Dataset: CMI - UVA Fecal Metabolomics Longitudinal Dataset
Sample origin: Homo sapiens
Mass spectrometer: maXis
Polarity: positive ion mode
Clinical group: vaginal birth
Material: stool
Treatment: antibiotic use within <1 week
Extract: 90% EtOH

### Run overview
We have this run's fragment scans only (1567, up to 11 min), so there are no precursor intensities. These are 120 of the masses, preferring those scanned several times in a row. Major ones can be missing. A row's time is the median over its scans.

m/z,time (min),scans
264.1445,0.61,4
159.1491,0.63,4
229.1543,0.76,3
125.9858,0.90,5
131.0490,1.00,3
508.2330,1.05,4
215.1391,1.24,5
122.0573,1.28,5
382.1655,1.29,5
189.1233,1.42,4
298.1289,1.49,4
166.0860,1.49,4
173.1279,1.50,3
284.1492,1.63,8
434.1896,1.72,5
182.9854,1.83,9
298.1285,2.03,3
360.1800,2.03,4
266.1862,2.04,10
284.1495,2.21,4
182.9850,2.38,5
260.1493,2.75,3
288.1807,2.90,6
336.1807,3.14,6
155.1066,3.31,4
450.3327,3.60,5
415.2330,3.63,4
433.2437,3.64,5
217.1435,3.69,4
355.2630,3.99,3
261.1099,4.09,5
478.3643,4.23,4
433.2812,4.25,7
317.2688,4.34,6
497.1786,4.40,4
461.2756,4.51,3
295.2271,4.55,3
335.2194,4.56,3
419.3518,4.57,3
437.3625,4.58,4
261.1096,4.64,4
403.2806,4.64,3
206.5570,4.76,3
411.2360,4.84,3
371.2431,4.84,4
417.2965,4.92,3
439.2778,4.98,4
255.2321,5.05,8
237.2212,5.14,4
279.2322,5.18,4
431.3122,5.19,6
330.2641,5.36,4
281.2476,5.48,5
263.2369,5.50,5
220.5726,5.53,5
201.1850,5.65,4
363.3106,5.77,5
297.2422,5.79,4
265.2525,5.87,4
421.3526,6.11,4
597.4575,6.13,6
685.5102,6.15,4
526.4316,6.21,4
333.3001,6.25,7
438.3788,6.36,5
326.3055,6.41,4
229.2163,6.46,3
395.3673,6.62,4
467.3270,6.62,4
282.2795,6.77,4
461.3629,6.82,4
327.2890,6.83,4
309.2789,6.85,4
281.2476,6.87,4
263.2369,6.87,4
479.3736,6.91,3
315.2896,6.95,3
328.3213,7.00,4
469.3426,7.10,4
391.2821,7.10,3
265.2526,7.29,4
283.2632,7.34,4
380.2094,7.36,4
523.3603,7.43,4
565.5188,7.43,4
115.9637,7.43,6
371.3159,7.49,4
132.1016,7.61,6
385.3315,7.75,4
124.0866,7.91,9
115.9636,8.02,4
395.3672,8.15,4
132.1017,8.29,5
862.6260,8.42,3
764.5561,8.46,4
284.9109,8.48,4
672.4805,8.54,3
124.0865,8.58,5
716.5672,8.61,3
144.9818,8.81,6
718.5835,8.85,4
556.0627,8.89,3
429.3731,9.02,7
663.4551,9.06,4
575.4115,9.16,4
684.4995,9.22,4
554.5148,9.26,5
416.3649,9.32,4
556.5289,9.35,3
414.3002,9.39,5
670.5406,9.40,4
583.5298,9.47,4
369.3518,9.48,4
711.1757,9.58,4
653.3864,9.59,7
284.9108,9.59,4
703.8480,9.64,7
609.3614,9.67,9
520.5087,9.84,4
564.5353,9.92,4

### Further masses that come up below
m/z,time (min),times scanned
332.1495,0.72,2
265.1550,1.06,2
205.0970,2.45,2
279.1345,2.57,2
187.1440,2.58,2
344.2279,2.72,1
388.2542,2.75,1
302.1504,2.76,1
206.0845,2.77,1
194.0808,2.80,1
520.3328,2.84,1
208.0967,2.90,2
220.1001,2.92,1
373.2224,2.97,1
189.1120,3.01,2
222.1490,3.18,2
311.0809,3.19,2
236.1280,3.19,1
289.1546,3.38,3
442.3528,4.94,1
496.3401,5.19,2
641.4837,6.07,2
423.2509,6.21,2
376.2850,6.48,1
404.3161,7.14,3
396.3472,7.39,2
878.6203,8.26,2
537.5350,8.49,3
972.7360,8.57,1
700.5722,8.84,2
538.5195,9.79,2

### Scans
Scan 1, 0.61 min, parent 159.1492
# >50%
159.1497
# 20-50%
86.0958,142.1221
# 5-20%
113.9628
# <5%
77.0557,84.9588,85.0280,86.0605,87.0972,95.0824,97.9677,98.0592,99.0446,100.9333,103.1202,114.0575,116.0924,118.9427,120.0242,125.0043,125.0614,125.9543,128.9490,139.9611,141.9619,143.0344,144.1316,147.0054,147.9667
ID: [M+H]+ of C8H18N2O; best candidate, uncertain: C3:0 Cadaverine, CCC(=O)NCCCCCN.
Chance of each structure for C8H18N2O [M+H]+:
C3:0 Cadaverine, CCC(=O)NCCCCCN, p=63%
other, p=37%
Peak formulas, by exact mass:
86.0605 = C4H8NO+ (C4H11N lost)
86.0958 = C5H12N+ (C3H7NO lost)
142.1221 = C8H16NO+ (NH3 lost)
159.1497 = C8H19N2O+ precursor

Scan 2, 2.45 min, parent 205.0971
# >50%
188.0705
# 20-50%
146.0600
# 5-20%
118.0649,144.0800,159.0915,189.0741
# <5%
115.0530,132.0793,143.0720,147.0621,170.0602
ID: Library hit: Tryptophan; C11H12N2O2; [M+H]+; NC(Cc1c[nH]c2ccccc12)C(=O)O. The spectrum does not separate it from O=C(O)CNCc1c[nH]c2ccccc12.
Peak formulas, by exact mass:
115.0530 = C9H7+ (C2H6N2O2 lost)
118.0649 = C8H8N+ (C3H5NO2 lost)
144.0800 = C10H10N+ (CH3NO2 lost)
146.0600 = C9H8NO+ (C2H5NO lost)
159.0915 = C10H11N2+ (CH2O2 lost)
170.0602 = C11H8NO+ (H2O + NH3 lost)
188.0705 = C11H10NO2+ (NH3 lost)

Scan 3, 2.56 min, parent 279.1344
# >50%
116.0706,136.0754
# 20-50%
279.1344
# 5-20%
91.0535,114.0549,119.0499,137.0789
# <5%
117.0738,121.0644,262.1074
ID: C14H18N2O4, seen as [M+H]+. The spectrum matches tyrosyl-proline, NC(Cc1ccc(O)cc1)C(=O)N1CCCC1C(=O)O (MSI level 2).
Peak formulas, by exact mass:
91.0535 = C7H7+ benzyl/tropylium
114.0549 = C5H8NO2+ (piece *N1CCCC1C(=O)O)
116.0706 = C5H10NO2+ (piece *N1CCCC1C(=O)O)
119.0499 = C8H7O+
121.0644 = C8H9O+
136.0754 = C8H10NO+ tyrosine immonium
262.1074 = C14H16NO4+ (NH3 lost)
279.1344 = C14H19N2O4+ precursor

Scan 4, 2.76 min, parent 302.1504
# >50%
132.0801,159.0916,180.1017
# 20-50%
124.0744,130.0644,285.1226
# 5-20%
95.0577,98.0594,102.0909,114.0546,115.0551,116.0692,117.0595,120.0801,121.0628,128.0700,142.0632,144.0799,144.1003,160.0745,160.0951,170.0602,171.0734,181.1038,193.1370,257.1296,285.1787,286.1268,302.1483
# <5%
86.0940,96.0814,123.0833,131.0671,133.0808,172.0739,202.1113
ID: [M+H]+ of C16H19N3O3; probably trp-pro, NC(Cc1c[nH]c2ccccc12)C(=O)N1CCCC1C(=O)O or a near isomer. Class: Carboxylic acids and derivatives.
Peak formulas, by exact mass:
96.0814 = C6H10N+
98.0594 = C5H8NO+
102.0909 = C5H12NO+
114.0546 = C5H8NO2+
120.0801 = C8H10N+
128.0700 = C6H10NO2+
130.0644 = C9H8N+
132.0801 = C9H10N+
144.0799 = C10H10N+
159.0916 = C10H11N2+
160.0745 = C10H10NO+
170.0602 = C11H8NO+
180.1017 = C10H14NO2+
285.1226 = C16H17N2O3+ (NH3 lost)
302.1483 = C16H20N3O3+ precursor

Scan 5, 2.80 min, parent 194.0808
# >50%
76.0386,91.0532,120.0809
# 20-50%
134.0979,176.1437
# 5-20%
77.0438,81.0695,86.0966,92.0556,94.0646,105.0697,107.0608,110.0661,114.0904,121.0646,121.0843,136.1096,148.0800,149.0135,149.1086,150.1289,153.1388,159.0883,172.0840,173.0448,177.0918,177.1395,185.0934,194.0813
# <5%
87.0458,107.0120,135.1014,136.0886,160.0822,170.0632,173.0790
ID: [M+H]+ of C10H11NO3; best candidate, uncertain: Phenylacetylglycine, O=C(O)CNC(=O)Cc1ccccc1.
Chance of each structure for C10H11NO3 [M+H]+:
Phenylacetylglycine, O=C(O)CNC(=O)Cc1ccccc1, p=56%
other, p=44%
Peak formulas, by exact mass:
76.0386 = C2H6NO2+
81.0695 = C6H9+
91.0532 = C7H7+
94.0646 = C6H8N+
105.0697 = C8H9+ (C2H3NO3 lost)
120.0809 = C8H10N+ (C2H2O3 lost)
121.0646 = C8H9O+ (C2H3NO2 lost)
194.0813 = C10H12NO3+ precursor

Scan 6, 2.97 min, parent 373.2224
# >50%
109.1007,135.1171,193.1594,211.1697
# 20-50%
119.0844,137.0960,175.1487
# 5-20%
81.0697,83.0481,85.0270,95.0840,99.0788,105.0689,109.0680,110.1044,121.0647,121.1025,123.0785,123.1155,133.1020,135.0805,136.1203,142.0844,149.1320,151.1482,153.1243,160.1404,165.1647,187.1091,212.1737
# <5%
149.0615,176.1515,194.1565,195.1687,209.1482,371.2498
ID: [M+H]+ of C19H32O7; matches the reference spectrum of CC1=C(CCC(C)OC2OC(CO)C(O)C(O)C2O)C(C)(C)CC(=O)C1. The isomer 3,5,5-Trimethyl-4-[3-(beta-D-glucopyranosyloxy)butyl]-2-cyclohexene-1-one (CC1=CC(=O)CC(C)(C)C1CCC(C)OC1OC(CO)C(O)C(O)C1O) fits about as well.
Peak formulas, by exact mass:
81.0697 = C6H9+
83.0481 = C5H7O+
105.0689 = C8H9+
109.1007 = C8H13+
119.0844 = C9H11+
135.1171 = C10H15+
137.0960 = C9H13O+
149.1320 = C11H17+
151.1482 = C11H19+
175.1487 = C13H19+
211.1697 = C13H23O2+

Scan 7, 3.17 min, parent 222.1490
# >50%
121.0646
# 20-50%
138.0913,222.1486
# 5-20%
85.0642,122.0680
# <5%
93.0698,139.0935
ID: C13H19NO2, seen as [M+H]+. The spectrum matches C5:0 Tyramine, CCCCC(=O)NCCc1ccc(O)cc1 (MSI level 2).
Peak formulas, by exact mass:
85.0642 = C5H9O+ (piece *C(=O)CCCC)
93.0698 = C7H9+
121.0646 = C8H9O+ (piece *CCc1ccc(O)cc1)
138.0913 = C8H12NO+ (piece *NCCc1ccc(O)cc1)
222.1486 = C13H20NO2+ precursor

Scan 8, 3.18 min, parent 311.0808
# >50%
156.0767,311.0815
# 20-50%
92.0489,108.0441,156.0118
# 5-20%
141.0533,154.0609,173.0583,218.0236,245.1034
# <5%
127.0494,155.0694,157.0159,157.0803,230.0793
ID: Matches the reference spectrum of Sulfadimethoxine. Formula C12H14N4O4S, ion [M+H]+, structure COc1cc(NS(=O)(=O)c2ccc(N)cc2)nc(OC)n1. The isomer Sulfadoxine (COc1ncnc(NS(=O)(=O)c2ccc(N)cc2)c1OC) fits about as well. Class: Benzenoids / Benzene and substituted derivatives.
Peak formulas, by exact mass:
92.0489 = C6H6N+
108.0441 = C6H6NO+
127.0494 = C5H7N2O2+
154.0609 = C6H8N3O2+
155.0694 = C8H11O3+
156.0118 = C6H6NO2S+
156.0767 = C6H10N3O2+
245.1034 = C12H13N4O2+ (H2O2S lost)
311.0815 = C12H15N4O4S+ precursor

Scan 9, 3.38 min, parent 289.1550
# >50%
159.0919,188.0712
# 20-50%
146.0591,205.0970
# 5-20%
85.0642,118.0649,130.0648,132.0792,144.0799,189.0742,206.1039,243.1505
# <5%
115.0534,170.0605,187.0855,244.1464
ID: [M+H]+ of C16H20N2O3; probably Trp-C5:0, CCCCC(=O)NC(Cc1c[nH]c2ccccc12)C(=O)O or a near isomer. Class: Carboxylic acids and derivatives.
Chance of each structure for C16H20N2O3 [M+H]+:
Trp-C5:0, CCCCC(=O)NC(Cc1c[nH]c2ccccc12)C(=O)O, p=18%
3-(1H-indol-3-yl)-2-(3-methylbutanoylamino)propanoic acid, CC(C)CC(=O)NC(Cc1c[nH]c2ccccc12)C(=O)O (in silico), p=9%
N-(2-methylbutanoyl)-tryptophan, CCC(C)C(=O)NC(Cc1c[nH]c2ccccc12)C(=O)O, p=5%
other, p=68%
Peak formulas, by exact mass:
85.0642 = C5H9O+
118.0649 = C8H8N+
130.0648 = C9H8N+
144.0799 = C10H10N+
146.0591 = C9H8NO+
159.0919 = C10H11N2+
170.0605 = C11H8NO+
188.0712 = C11H10NO2+
205.0970 = C11H13N2O2+ (C5H8O lost)

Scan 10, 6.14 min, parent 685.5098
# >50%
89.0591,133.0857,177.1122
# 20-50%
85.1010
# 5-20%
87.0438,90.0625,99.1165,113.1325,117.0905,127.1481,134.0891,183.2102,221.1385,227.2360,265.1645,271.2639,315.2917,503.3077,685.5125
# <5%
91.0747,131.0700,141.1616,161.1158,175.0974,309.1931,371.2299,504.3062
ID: Tentatively CCCCCCCCCCCCCOCCOCCOCCOCCOCCOCCOCCOCCOCCOCCOCCO or a related isomer (C35H72O12, [M+H]+). Class: Organooxygen compounds.
Chance of each structure for C35H72O12 [M+H]+:
CCCCCCCCCCCCCOCCOCCOCCOCCOCCOCCOCCOCCOCCOCCOCCO, p=37%
CC(C)CCCCCCCCCCOCCOCCOCCOCCOCCOCCOCCOCCOCCOCCOCCO, p=4%
other, p=59%
Peak formulas, by exact mass:
85.1010 = C6H13+
87.0438 = C4H7O2+
89.0591 = C4H9O2+
99.1165 = C7H15+
113.1325 = C8H17+
117.0905 = C6H13O2+
127.1481 = C9H19+
133.0857 = C6H13O3+
177.1122 = C8H17O4+
183.2102 = C13H27+
221.1385 = C10H21O5+
227.2360 = C15H31O+
265.1645 = C12H25O6+
685.5125 = C35H73O12+ precursor

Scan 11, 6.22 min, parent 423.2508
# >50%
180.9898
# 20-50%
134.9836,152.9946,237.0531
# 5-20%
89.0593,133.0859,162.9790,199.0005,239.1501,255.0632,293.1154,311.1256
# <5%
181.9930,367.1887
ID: Likely dibutyl 2-dibutoxyphosphorylbutanedioate, CCCCOC(=O)CC(C(=O)OCCCC)P(=O)(OCCCC)OCCCC (C20H39O7P, [M+H]+).
Chance of each structure for C20H39O7P [M+H]+:
dibutyl 2-dibutoxyphosphorylbutanedioate, CCCCOC(=O)CC(C(=O)OCCCC)P(=O)(OCCCC)OCCCC, p=76%
other, p=24%
Peak formulas, by exact mass:
89.0593 = C4H9O2+
133.0859 = C6H13O3+
134.9836 = C3H4O4P+
152.9946 = C3H6O5P+
162.9790 = C4H4O5P+
180.9898 = C4H6O6P+
199.0005 = C4H8O7P+
255.0632 = C8H16O7P+
311.1256 = C12H24O7P+

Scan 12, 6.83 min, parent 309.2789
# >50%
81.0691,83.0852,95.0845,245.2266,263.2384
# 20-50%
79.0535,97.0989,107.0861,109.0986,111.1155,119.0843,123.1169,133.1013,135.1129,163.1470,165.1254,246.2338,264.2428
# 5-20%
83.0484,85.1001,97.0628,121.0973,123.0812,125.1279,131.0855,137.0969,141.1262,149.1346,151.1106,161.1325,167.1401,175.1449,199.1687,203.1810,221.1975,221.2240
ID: Tentatively the lipid FA 18:2 ethyl ester (C20H36O2, [M+H]+). A better scan would help confirm this.
Peak formulas, by exact mass:
79.0535 = C6H7+
81.0691 = C6H9+
83.0484 = C5H7O+
83.0852 = C6H11+
85.1001 = C6H13+
95.0845 = C7H11+
107.0861 = C8H11+
123.0812 = C8H11O+
123.1169 = C9H15+
131.0855 = C10H11+
133.1013 = C10H13+
141.1262 = C9H17O+
151.1106 = C10H15O+
161.1325 = C12H17+
163.1470 = C12H19+
199.1687 = C12H23O2+
245.2266 = C18H29+
246.2338 = C18H30+•

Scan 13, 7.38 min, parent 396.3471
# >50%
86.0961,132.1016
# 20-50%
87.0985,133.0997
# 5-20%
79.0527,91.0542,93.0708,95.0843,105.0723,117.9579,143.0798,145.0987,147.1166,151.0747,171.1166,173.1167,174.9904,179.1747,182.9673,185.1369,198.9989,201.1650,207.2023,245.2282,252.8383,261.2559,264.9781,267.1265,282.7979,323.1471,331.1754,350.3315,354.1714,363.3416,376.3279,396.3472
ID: Probably FA 18:1 amide of leucine, C24H45NO3, as [M+H]+.
Peak formulas, by exact mass:
86.0961 = C5H12N+
91.0542 = C7H7+
132.1016 = C6H14NO2+
147.1166 = C11H15+
151.0747 = C9H11O2+
171.1166 = C13H15+
173.1167 = C9H17O3+
396.3472 = C24H46NO3+ precursor

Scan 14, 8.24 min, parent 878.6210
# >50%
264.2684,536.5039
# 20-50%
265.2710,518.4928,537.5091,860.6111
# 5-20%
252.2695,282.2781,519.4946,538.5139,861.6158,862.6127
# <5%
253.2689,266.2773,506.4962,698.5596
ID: Tentatively the lipid Hex2Cer 34:1;O3 (C46H87NO14, [M+H]+).
Peak formulas, by exact mass:
264.2684 = C18H34N+
282.2781 = C18H36NO+
518.4928 = C34H64NO2+
536.5039 = C34H66NO3+

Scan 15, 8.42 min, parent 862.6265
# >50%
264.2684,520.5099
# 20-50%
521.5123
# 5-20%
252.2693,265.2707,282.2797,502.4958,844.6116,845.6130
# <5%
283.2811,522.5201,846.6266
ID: Hex2Cer 18:1;O2/16:0, C46H87NO13, [M+H]+ (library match). (dihexosylceramide).
Peak formulas, by exact mass:
264.2684 = C18H34N+
844.6116 = C46H86NO12+ (H2O lost)

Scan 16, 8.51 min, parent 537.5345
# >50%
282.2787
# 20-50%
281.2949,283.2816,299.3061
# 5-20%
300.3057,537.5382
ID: Tentatively N-[2-(hexadecanoylamino)ethyl]hexadecanamide, CCCCCCCCCCCCCCCC(=O)NCCNC(=O)CCCCCCCCCCCCCCC or a related isomer (C34H68N2O2, [M+H]+). Class: Fatty Acyls.
Peak formulas, by exact mass:
281.2949 = C18H37N2+
282.2787 = C18H36NO+
299.3061 = C18H39N2O+
537.5382 = C34H69N2O2+ precursor

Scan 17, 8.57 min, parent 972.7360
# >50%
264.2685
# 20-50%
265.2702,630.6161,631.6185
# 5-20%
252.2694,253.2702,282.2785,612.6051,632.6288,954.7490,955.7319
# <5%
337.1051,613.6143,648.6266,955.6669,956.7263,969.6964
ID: [M+H]+ of Hex2Cer 42:2;O2, C54H101NO13.
Peak formulas, by exact mass:
264.2685 = C18H34N+
282.2785 = C18H36NO+
612.6051 = C42H78NO+
630.6161 = C42H80NO2+
955.7319 = C54H101NO12+•

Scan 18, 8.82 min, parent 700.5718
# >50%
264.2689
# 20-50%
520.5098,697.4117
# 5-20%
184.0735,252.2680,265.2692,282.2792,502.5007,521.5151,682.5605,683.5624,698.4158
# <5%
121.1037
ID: The fragments point to hexosylceramide: HexCer 18:1;O2/16:0, C40H77NO8, [M+H]+.
Peak formulas, by exact mass:
252.2680 = C17H34N+
264.2689 = C18H34N+
282.2792 = C18H36NO+
682.5605 = C40H76NO7+ (H2O lost)

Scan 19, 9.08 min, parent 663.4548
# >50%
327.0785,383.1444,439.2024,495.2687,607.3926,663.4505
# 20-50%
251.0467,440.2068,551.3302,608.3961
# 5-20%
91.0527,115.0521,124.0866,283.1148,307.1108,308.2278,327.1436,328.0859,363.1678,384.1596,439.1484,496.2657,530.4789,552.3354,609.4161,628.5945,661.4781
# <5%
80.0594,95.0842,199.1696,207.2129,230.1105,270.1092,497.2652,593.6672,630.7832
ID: Likely Tris(2,4-di-tert-butylphenyl)phosphate, CC(C)(C)c1ccc(OP(=O)(Oc2ccc(C(C)(C)C)cc2C(C)(C)C)Oc2ccc(C(C)(C)C)cc2C(C)(C)C)c(C(C)(C)C)c1 (C42H63O4P, [M+H]+).

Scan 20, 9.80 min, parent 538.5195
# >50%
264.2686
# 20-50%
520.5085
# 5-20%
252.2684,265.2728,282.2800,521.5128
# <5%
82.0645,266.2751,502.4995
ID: Cer 18:1;O2/16:0, C34H67NO3, [M+H]+; ceramide by its class-specific fragments. Double-bond positions are not determined.
Peak formulas, by exact mass:
252.2684 = C17H34N+
264.2686 = C18H34N+
520.5085 = C34H66NO2+ (H2O lost)

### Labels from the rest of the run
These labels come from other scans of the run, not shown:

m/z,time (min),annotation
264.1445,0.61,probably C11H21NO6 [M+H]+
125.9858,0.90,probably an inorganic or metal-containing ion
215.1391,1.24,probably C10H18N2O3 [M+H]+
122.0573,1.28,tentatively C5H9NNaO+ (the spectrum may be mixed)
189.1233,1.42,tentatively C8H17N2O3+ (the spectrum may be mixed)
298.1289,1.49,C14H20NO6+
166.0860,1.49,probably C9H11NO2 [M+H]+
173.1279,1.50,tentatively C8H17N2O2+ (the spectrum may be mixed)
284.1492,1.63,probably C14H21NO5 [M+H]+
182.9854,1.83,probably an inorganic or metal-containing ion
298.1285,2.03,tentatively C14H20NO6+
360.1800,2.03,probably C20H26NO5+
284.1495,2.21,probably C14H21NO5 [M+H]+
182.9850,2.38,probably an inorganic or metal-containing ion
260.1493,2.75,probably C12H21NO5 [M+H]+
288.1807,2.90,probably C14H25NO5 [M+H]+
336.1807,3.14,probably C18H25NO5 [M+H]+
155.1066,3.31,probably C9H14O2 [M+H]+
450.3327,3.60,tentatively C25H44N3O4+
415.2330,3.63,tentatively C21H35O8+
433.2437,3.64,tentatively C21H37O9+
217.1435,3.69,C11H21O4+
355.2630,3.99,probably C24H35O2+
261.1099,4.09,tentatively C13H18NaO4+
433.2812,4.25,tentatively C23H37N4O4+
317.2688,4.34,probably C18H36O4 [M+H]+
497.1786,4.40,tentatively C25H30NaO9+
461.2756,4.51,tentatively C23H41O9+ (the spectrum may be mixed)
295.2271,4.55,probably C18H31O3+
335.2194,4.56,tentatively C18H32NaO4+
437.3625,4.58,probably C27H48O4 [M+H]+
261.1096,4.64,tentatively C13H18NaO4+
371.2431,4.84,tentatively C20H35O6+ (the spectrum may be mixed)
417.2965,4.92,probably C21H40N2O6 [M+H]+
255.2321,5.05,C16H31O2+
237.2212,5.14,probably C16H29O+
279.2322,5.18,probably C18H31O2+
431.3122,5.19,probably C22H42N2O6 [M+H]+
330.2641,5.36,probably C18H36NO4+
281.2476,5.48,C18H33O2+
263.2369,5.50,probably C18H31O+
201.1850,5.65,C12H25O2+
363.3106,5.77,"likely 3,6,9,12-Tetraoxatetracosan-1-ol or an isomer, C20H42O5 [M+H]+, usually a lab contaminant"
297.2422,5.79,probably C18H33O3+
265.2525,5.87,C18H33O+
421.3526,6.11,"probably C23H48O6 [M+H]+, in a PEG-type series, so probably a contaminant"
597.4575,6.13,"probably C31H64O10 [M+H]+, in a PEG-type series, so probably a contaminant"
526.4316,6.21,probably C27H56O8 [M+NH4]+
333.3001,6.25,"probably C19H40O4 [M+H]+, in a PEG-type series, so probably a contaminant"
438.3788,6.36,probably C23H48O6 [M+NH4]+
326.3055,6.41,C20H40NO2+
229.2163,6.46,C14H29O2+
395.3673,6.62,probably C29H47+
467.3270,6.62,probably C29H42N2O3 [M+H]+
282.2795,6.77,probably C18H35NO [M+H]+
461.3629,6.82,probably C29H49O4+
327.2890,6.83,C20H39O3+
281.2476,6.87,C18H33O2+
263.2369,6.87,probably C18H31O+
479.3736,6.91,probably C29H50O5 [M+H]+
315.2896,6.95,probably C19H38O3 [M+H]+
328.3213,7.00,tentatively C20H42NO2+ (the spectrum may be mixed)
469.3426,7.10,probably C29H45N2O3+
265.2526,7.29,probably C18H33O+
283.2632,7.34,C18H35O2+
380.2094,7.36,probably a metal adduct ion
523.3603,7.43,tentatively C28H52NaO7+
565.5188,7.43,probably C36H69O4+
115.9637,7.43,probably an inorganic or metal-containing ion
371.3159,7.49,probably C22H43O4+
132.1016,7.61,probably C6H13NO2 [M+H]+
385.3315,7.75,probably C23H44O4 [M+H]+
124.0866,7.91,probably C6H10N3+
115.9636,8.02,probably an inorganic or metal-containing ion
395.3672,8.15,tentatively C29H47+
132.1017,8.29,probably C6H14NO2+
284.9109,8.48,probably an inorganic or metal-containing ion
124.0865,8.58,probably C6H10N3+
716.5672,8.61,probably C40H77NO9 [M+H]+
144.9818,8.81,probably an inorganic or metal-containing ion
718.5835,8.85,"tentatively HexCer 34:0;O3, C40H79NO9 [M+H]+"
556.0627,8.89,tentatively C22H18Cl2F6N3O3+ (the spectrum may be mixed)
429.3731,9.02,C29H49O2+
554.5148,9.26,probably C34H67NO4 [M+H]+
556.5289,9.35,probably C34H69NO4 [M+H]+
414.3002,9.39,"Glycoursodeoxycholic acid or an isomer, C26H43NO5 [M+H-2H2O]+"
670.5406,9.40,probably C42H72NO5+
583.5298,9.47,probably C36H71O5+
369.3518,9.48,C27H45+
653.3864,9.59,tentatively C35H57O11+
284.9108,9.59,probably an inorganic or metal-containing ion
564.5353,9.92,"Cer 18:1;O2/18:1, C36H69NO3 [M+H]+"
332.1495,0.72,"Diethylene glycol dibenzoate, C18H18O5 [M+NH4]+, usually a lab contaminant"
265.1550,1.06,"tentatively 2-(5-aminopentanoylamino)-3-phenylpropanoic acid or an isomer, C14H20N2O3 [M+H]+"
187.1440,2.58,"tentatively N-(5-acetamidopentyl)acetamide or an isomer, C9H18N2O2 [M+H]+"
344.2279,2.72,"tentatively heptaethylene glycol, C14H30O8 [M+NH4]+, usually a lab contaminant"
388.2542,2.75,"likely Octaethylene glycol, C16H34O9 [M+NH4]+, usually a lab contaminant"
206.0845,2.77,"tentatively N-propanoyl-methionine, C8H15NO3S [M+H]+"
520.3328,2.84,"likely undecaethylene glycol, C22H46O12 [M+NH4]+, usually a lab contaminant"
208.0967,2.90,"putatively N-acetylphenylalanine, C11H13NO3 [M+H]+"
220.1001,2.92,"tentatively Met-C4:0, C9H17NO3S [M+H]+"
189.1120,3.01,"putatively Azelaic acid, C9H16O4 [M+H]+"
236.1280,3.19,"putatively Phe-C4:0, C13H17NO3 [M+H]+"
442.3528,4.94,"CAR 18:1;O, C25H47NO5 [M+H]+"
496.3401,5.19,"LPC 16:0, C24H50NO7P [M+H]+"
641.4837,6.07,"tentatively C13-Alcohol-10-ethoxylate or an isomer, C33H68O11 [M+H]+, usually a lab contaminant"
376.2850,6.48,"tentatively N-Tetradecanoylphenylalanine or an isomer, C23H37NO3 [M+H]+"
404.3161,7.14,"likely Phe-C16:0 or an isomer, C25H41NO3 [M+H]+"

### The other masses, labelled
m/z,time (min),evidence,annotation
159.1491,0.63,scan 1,"tentatively C3:0 Cadaverine, C8H18N2O [M+H]+"
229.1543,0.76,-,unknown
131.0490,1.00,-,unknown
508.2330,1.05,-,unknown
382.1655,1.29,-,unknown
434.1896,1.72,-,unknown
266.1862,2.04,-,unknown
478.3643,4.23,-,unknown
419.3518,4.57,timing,probably [M+H-H2O]+ of the molecule that gives 437.3625 (C27H48O4)
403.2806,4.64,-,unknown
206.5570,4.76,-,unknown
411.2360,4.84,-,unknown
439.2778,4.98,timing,probably [M+Na]+ of the molecule that gives 417.2965 (C21H40N2O6)
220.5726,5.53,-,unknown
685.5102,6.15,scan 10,"tentatively CCCCCCCCCCCCCOCCOCCOCCOCCOCCOCCOCCOCCOCCOCCOCCO or an isomer, C35H72O12 [M+H]+, usually a lab contaminant"
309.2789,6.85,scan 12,"tentatively FA 18:2 ethyl ester, C20H36O2 [M+H]+"
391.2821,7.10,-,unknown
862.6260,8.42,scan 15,"putatively Hex2Cer 18:1;O2/16:0, C46H87NO13 [M+H]+"
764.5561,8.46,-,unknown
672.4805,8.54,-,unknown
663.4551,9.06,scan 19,"likely Tris(2,4-di-tert-butylphenyl)phosphate, C42H63O4P [M+H]+, usually a lab contaminant"
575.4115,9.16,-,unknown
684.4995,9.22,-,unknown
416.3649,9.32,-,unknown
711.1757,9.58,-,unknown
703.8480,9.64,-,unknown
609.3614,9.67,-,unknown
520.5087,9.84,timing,probably [M+H-H2O]+ of the molecule that gives 538.5195 (Cer 18:1;O2/16:0)
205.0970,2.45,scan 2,"putatively Tryptophan or an isomer, C11H12N2O2 [M+H]+"
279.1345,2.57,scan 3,"putatively tyrosyl-proline, C14H18N2O4 [M+H]+"
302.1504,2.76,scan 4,"likely trp-pro or an isomer, C16H19N3O3 [M+H]+"
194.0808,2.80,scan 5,"tentatively Phenylacetylglycine, C10H11NO3 [M+H]+"
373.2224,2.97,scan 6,"putatively CC1=C(CCC(C)OC2OC(CO)C(O)C(O)C2O)C(C)(C)CC(=O)C1 or an isomer, C19H32O7 [M+H]+"
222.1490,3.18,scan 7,"putatively C5:0 Tyramine, C13H19NO2 [M+H]+"
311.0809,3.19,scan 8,"putatively Sulfadimethoxine or an isomer, C12H14N4O4S [M+H]+, often an added standard"
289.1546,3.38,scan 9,"likely Trp-C5:0 or an isomer, C16H20N2O3 [M+H]+"
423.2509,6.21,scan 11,"likely dibutyl 2-dibutoxyphosphorylbutanedioate, C20H39O7P [M+H]+, usually a lab contaminant"
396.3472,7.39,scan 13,"likely FA 18:1 amide of leucine, C24H45NO3 [M+H]+"
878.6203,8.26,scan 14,"tentatively Hex2Cer 34:1;O3, C46H87NO14 [M+H]+"
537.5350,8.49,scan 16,"tentatively N-[2-(hexadecanoylamino)ethyl]hexadecanamide or an isomer, C34H68N2O2 [M+H]+, usually a lab contaminant"
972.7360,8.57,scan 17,"Hex2Cer 42:2;O2, C54H101NO13 [M+H]+"
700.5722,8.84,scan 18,"HexCer 18:1;O2/16:0, C40H77NO8 [M+H]+"
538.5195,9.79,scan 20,"Cer 18:1;O2/16:0, C34H67NO3 [M+H]+"

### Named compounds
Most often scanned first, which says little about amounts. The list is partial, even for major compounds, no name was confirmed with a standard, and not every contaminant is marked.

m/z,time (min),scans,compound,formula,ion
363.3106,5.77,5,"likely 3,6,9,12-Tetraoxatetracosan-1-ol or an isomer, usually a lab contaminant",C20H42O5,[M+H]+
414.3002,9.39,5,Glycoursodeoxycholic acid or an isomer,C26H43NO5,[M+H-2H2O]+
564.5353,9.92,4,Cer 18:1;O2/18:1,C36H69NO3,[M+H]+
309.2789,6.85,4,tentatively FA 18:2 ethyl ester,C20H36O2,[M+H]+
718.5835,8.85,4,tentatively HexCer 34:0;O3,C40H79NO9,[M+H]+
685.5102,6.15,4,"tentatively CCCCCCCCCCCCCOCCOCCOCCOCCOCCOCCOCCOCCOCCOCCOCCO or an isomer, usually a lab contaminant",C35H72O12,[M+H]+
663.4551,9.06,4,"likely Tris(2,4-di-tert-butylphenyl)phosphate, usually a lab contaminant",C42H63O4P,[M+H]+
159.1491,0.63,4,tentatively C3:0 Cadaverine,C8H18N2O,[M+H]+
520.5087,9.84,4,Cer 18:1;O2/16:0,C34H67NO3,probably [M+H-H2O]+
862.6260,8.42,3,putatively Hex2Cer 18:1;O2/16:0,C46H87NO13,[M+H]+
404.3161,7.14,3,likely Phe-C16:0 or an isomer,C25H41NO3,[M+H]+
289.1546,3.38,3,likely Trp-C5:0 or an isomer,C16H20N2O3,[M+H]+
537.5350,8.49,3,"tentatively N-[2-(hexadecanoylamino)ethyl]hexadecanamide or an isomer, usually a lab contaminant",C34H68N2O2,[M+H]+
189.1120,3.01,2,putatively Azelaic acid,C9H16O4,[M+H]+
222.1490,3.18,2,putatively C5:0 Tyramine,C13H19NO2,[M+H]+
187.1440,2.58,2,tentatively N-(5-acetamidopentyl)acetamide or an isomer,C9H18N2O2,[M+H]+
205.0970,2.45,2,putatively Tryptophan or an isomer,C11H12N2O2,[M+H]+
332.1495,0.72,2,"Diethylene glycol dibenzoate, usually a lab contaminant",C18H18O5,[M+NH4]+
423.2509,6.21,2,"likely dibutyl 2-dibutoxyphosphorylbutanedioate, usually a lab contaminant",C20H39O7P,[M+H]+
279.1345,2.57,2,putatively tyrosyl-proline,C14H18N2O4,[M+H]+
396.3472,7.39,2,likely FA 18:1 amide of leucine,C24H45NO3,[M+H]+
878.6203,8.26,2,tentatively Hex2Cer 34:1;O3,C46H87NO14,[M+H]+
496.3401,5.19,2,LPC 16:0,C24H50NO7P,[M+H]+
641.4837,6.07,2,"tentatively C13-Alcohol-10-ethoxylate or an isomer, usually a lab contaminant",C33H68O11,[M+H]+
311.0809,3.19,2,"putatively Sulfadimethoxine or an isomer, often an added standard",C12H14N4O4S,[M+H]+
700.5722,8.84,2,HexCer 18:1;O2/16:0,C40H77NO8,[M+H]+
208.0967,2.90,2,putatively N-acetylphenylalanine,C11H13NO3,[M+H]+
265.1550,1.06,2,tentatively 2-(5-aminopentanoylamino)-3-phenylpropanoic acid or an isomer,C14H20N2O3,[M+H]+
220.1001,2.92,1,tentatively Met-C4:0,C9H17NO3S,[M+H]+
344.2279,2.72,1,"tentatively heptaethylene glycol, usually a lab contaminant",C14H30O8,[M+NH4]+
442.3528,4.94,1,CAR 18:1;O,C25H47NO5,[M+H]+
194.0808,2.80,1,tentatively Phenylacetylglycine,C10H11NO3,[M+H]+
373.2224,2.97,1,putatively CC1=C(CCC(C)OC2OC(CO)C(O)C(O)C2O)C(C)(C)CC(=O)C1 or an isomer,C19H32O7,[M+H]+
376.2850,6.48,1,tentatively N-Tetradecanoylphenylalanine or an isomer,C23H37NO3,[M+H]+
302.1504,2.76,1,likely trp-pro or an isomer,C16H19N3O3,[M+H]+
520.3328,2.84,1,"likely undecaethylene glycol, usually a lab contaminant",C22H46O12,[M+NH4]+
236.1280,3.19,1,putatively Phe-C4:0,C13H17NO3,[M+H]+
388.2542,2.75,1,"likely Octaethylene glycol, usually a lab contaminant",C16H34O9,[M+NH4]+
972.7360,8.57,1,Hex2Cer 42:2;O2,C54H101NO13,[M+H]+
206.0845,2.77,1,tentatively N-propanoyl-methionine,C8H15NO3S,[M+H]+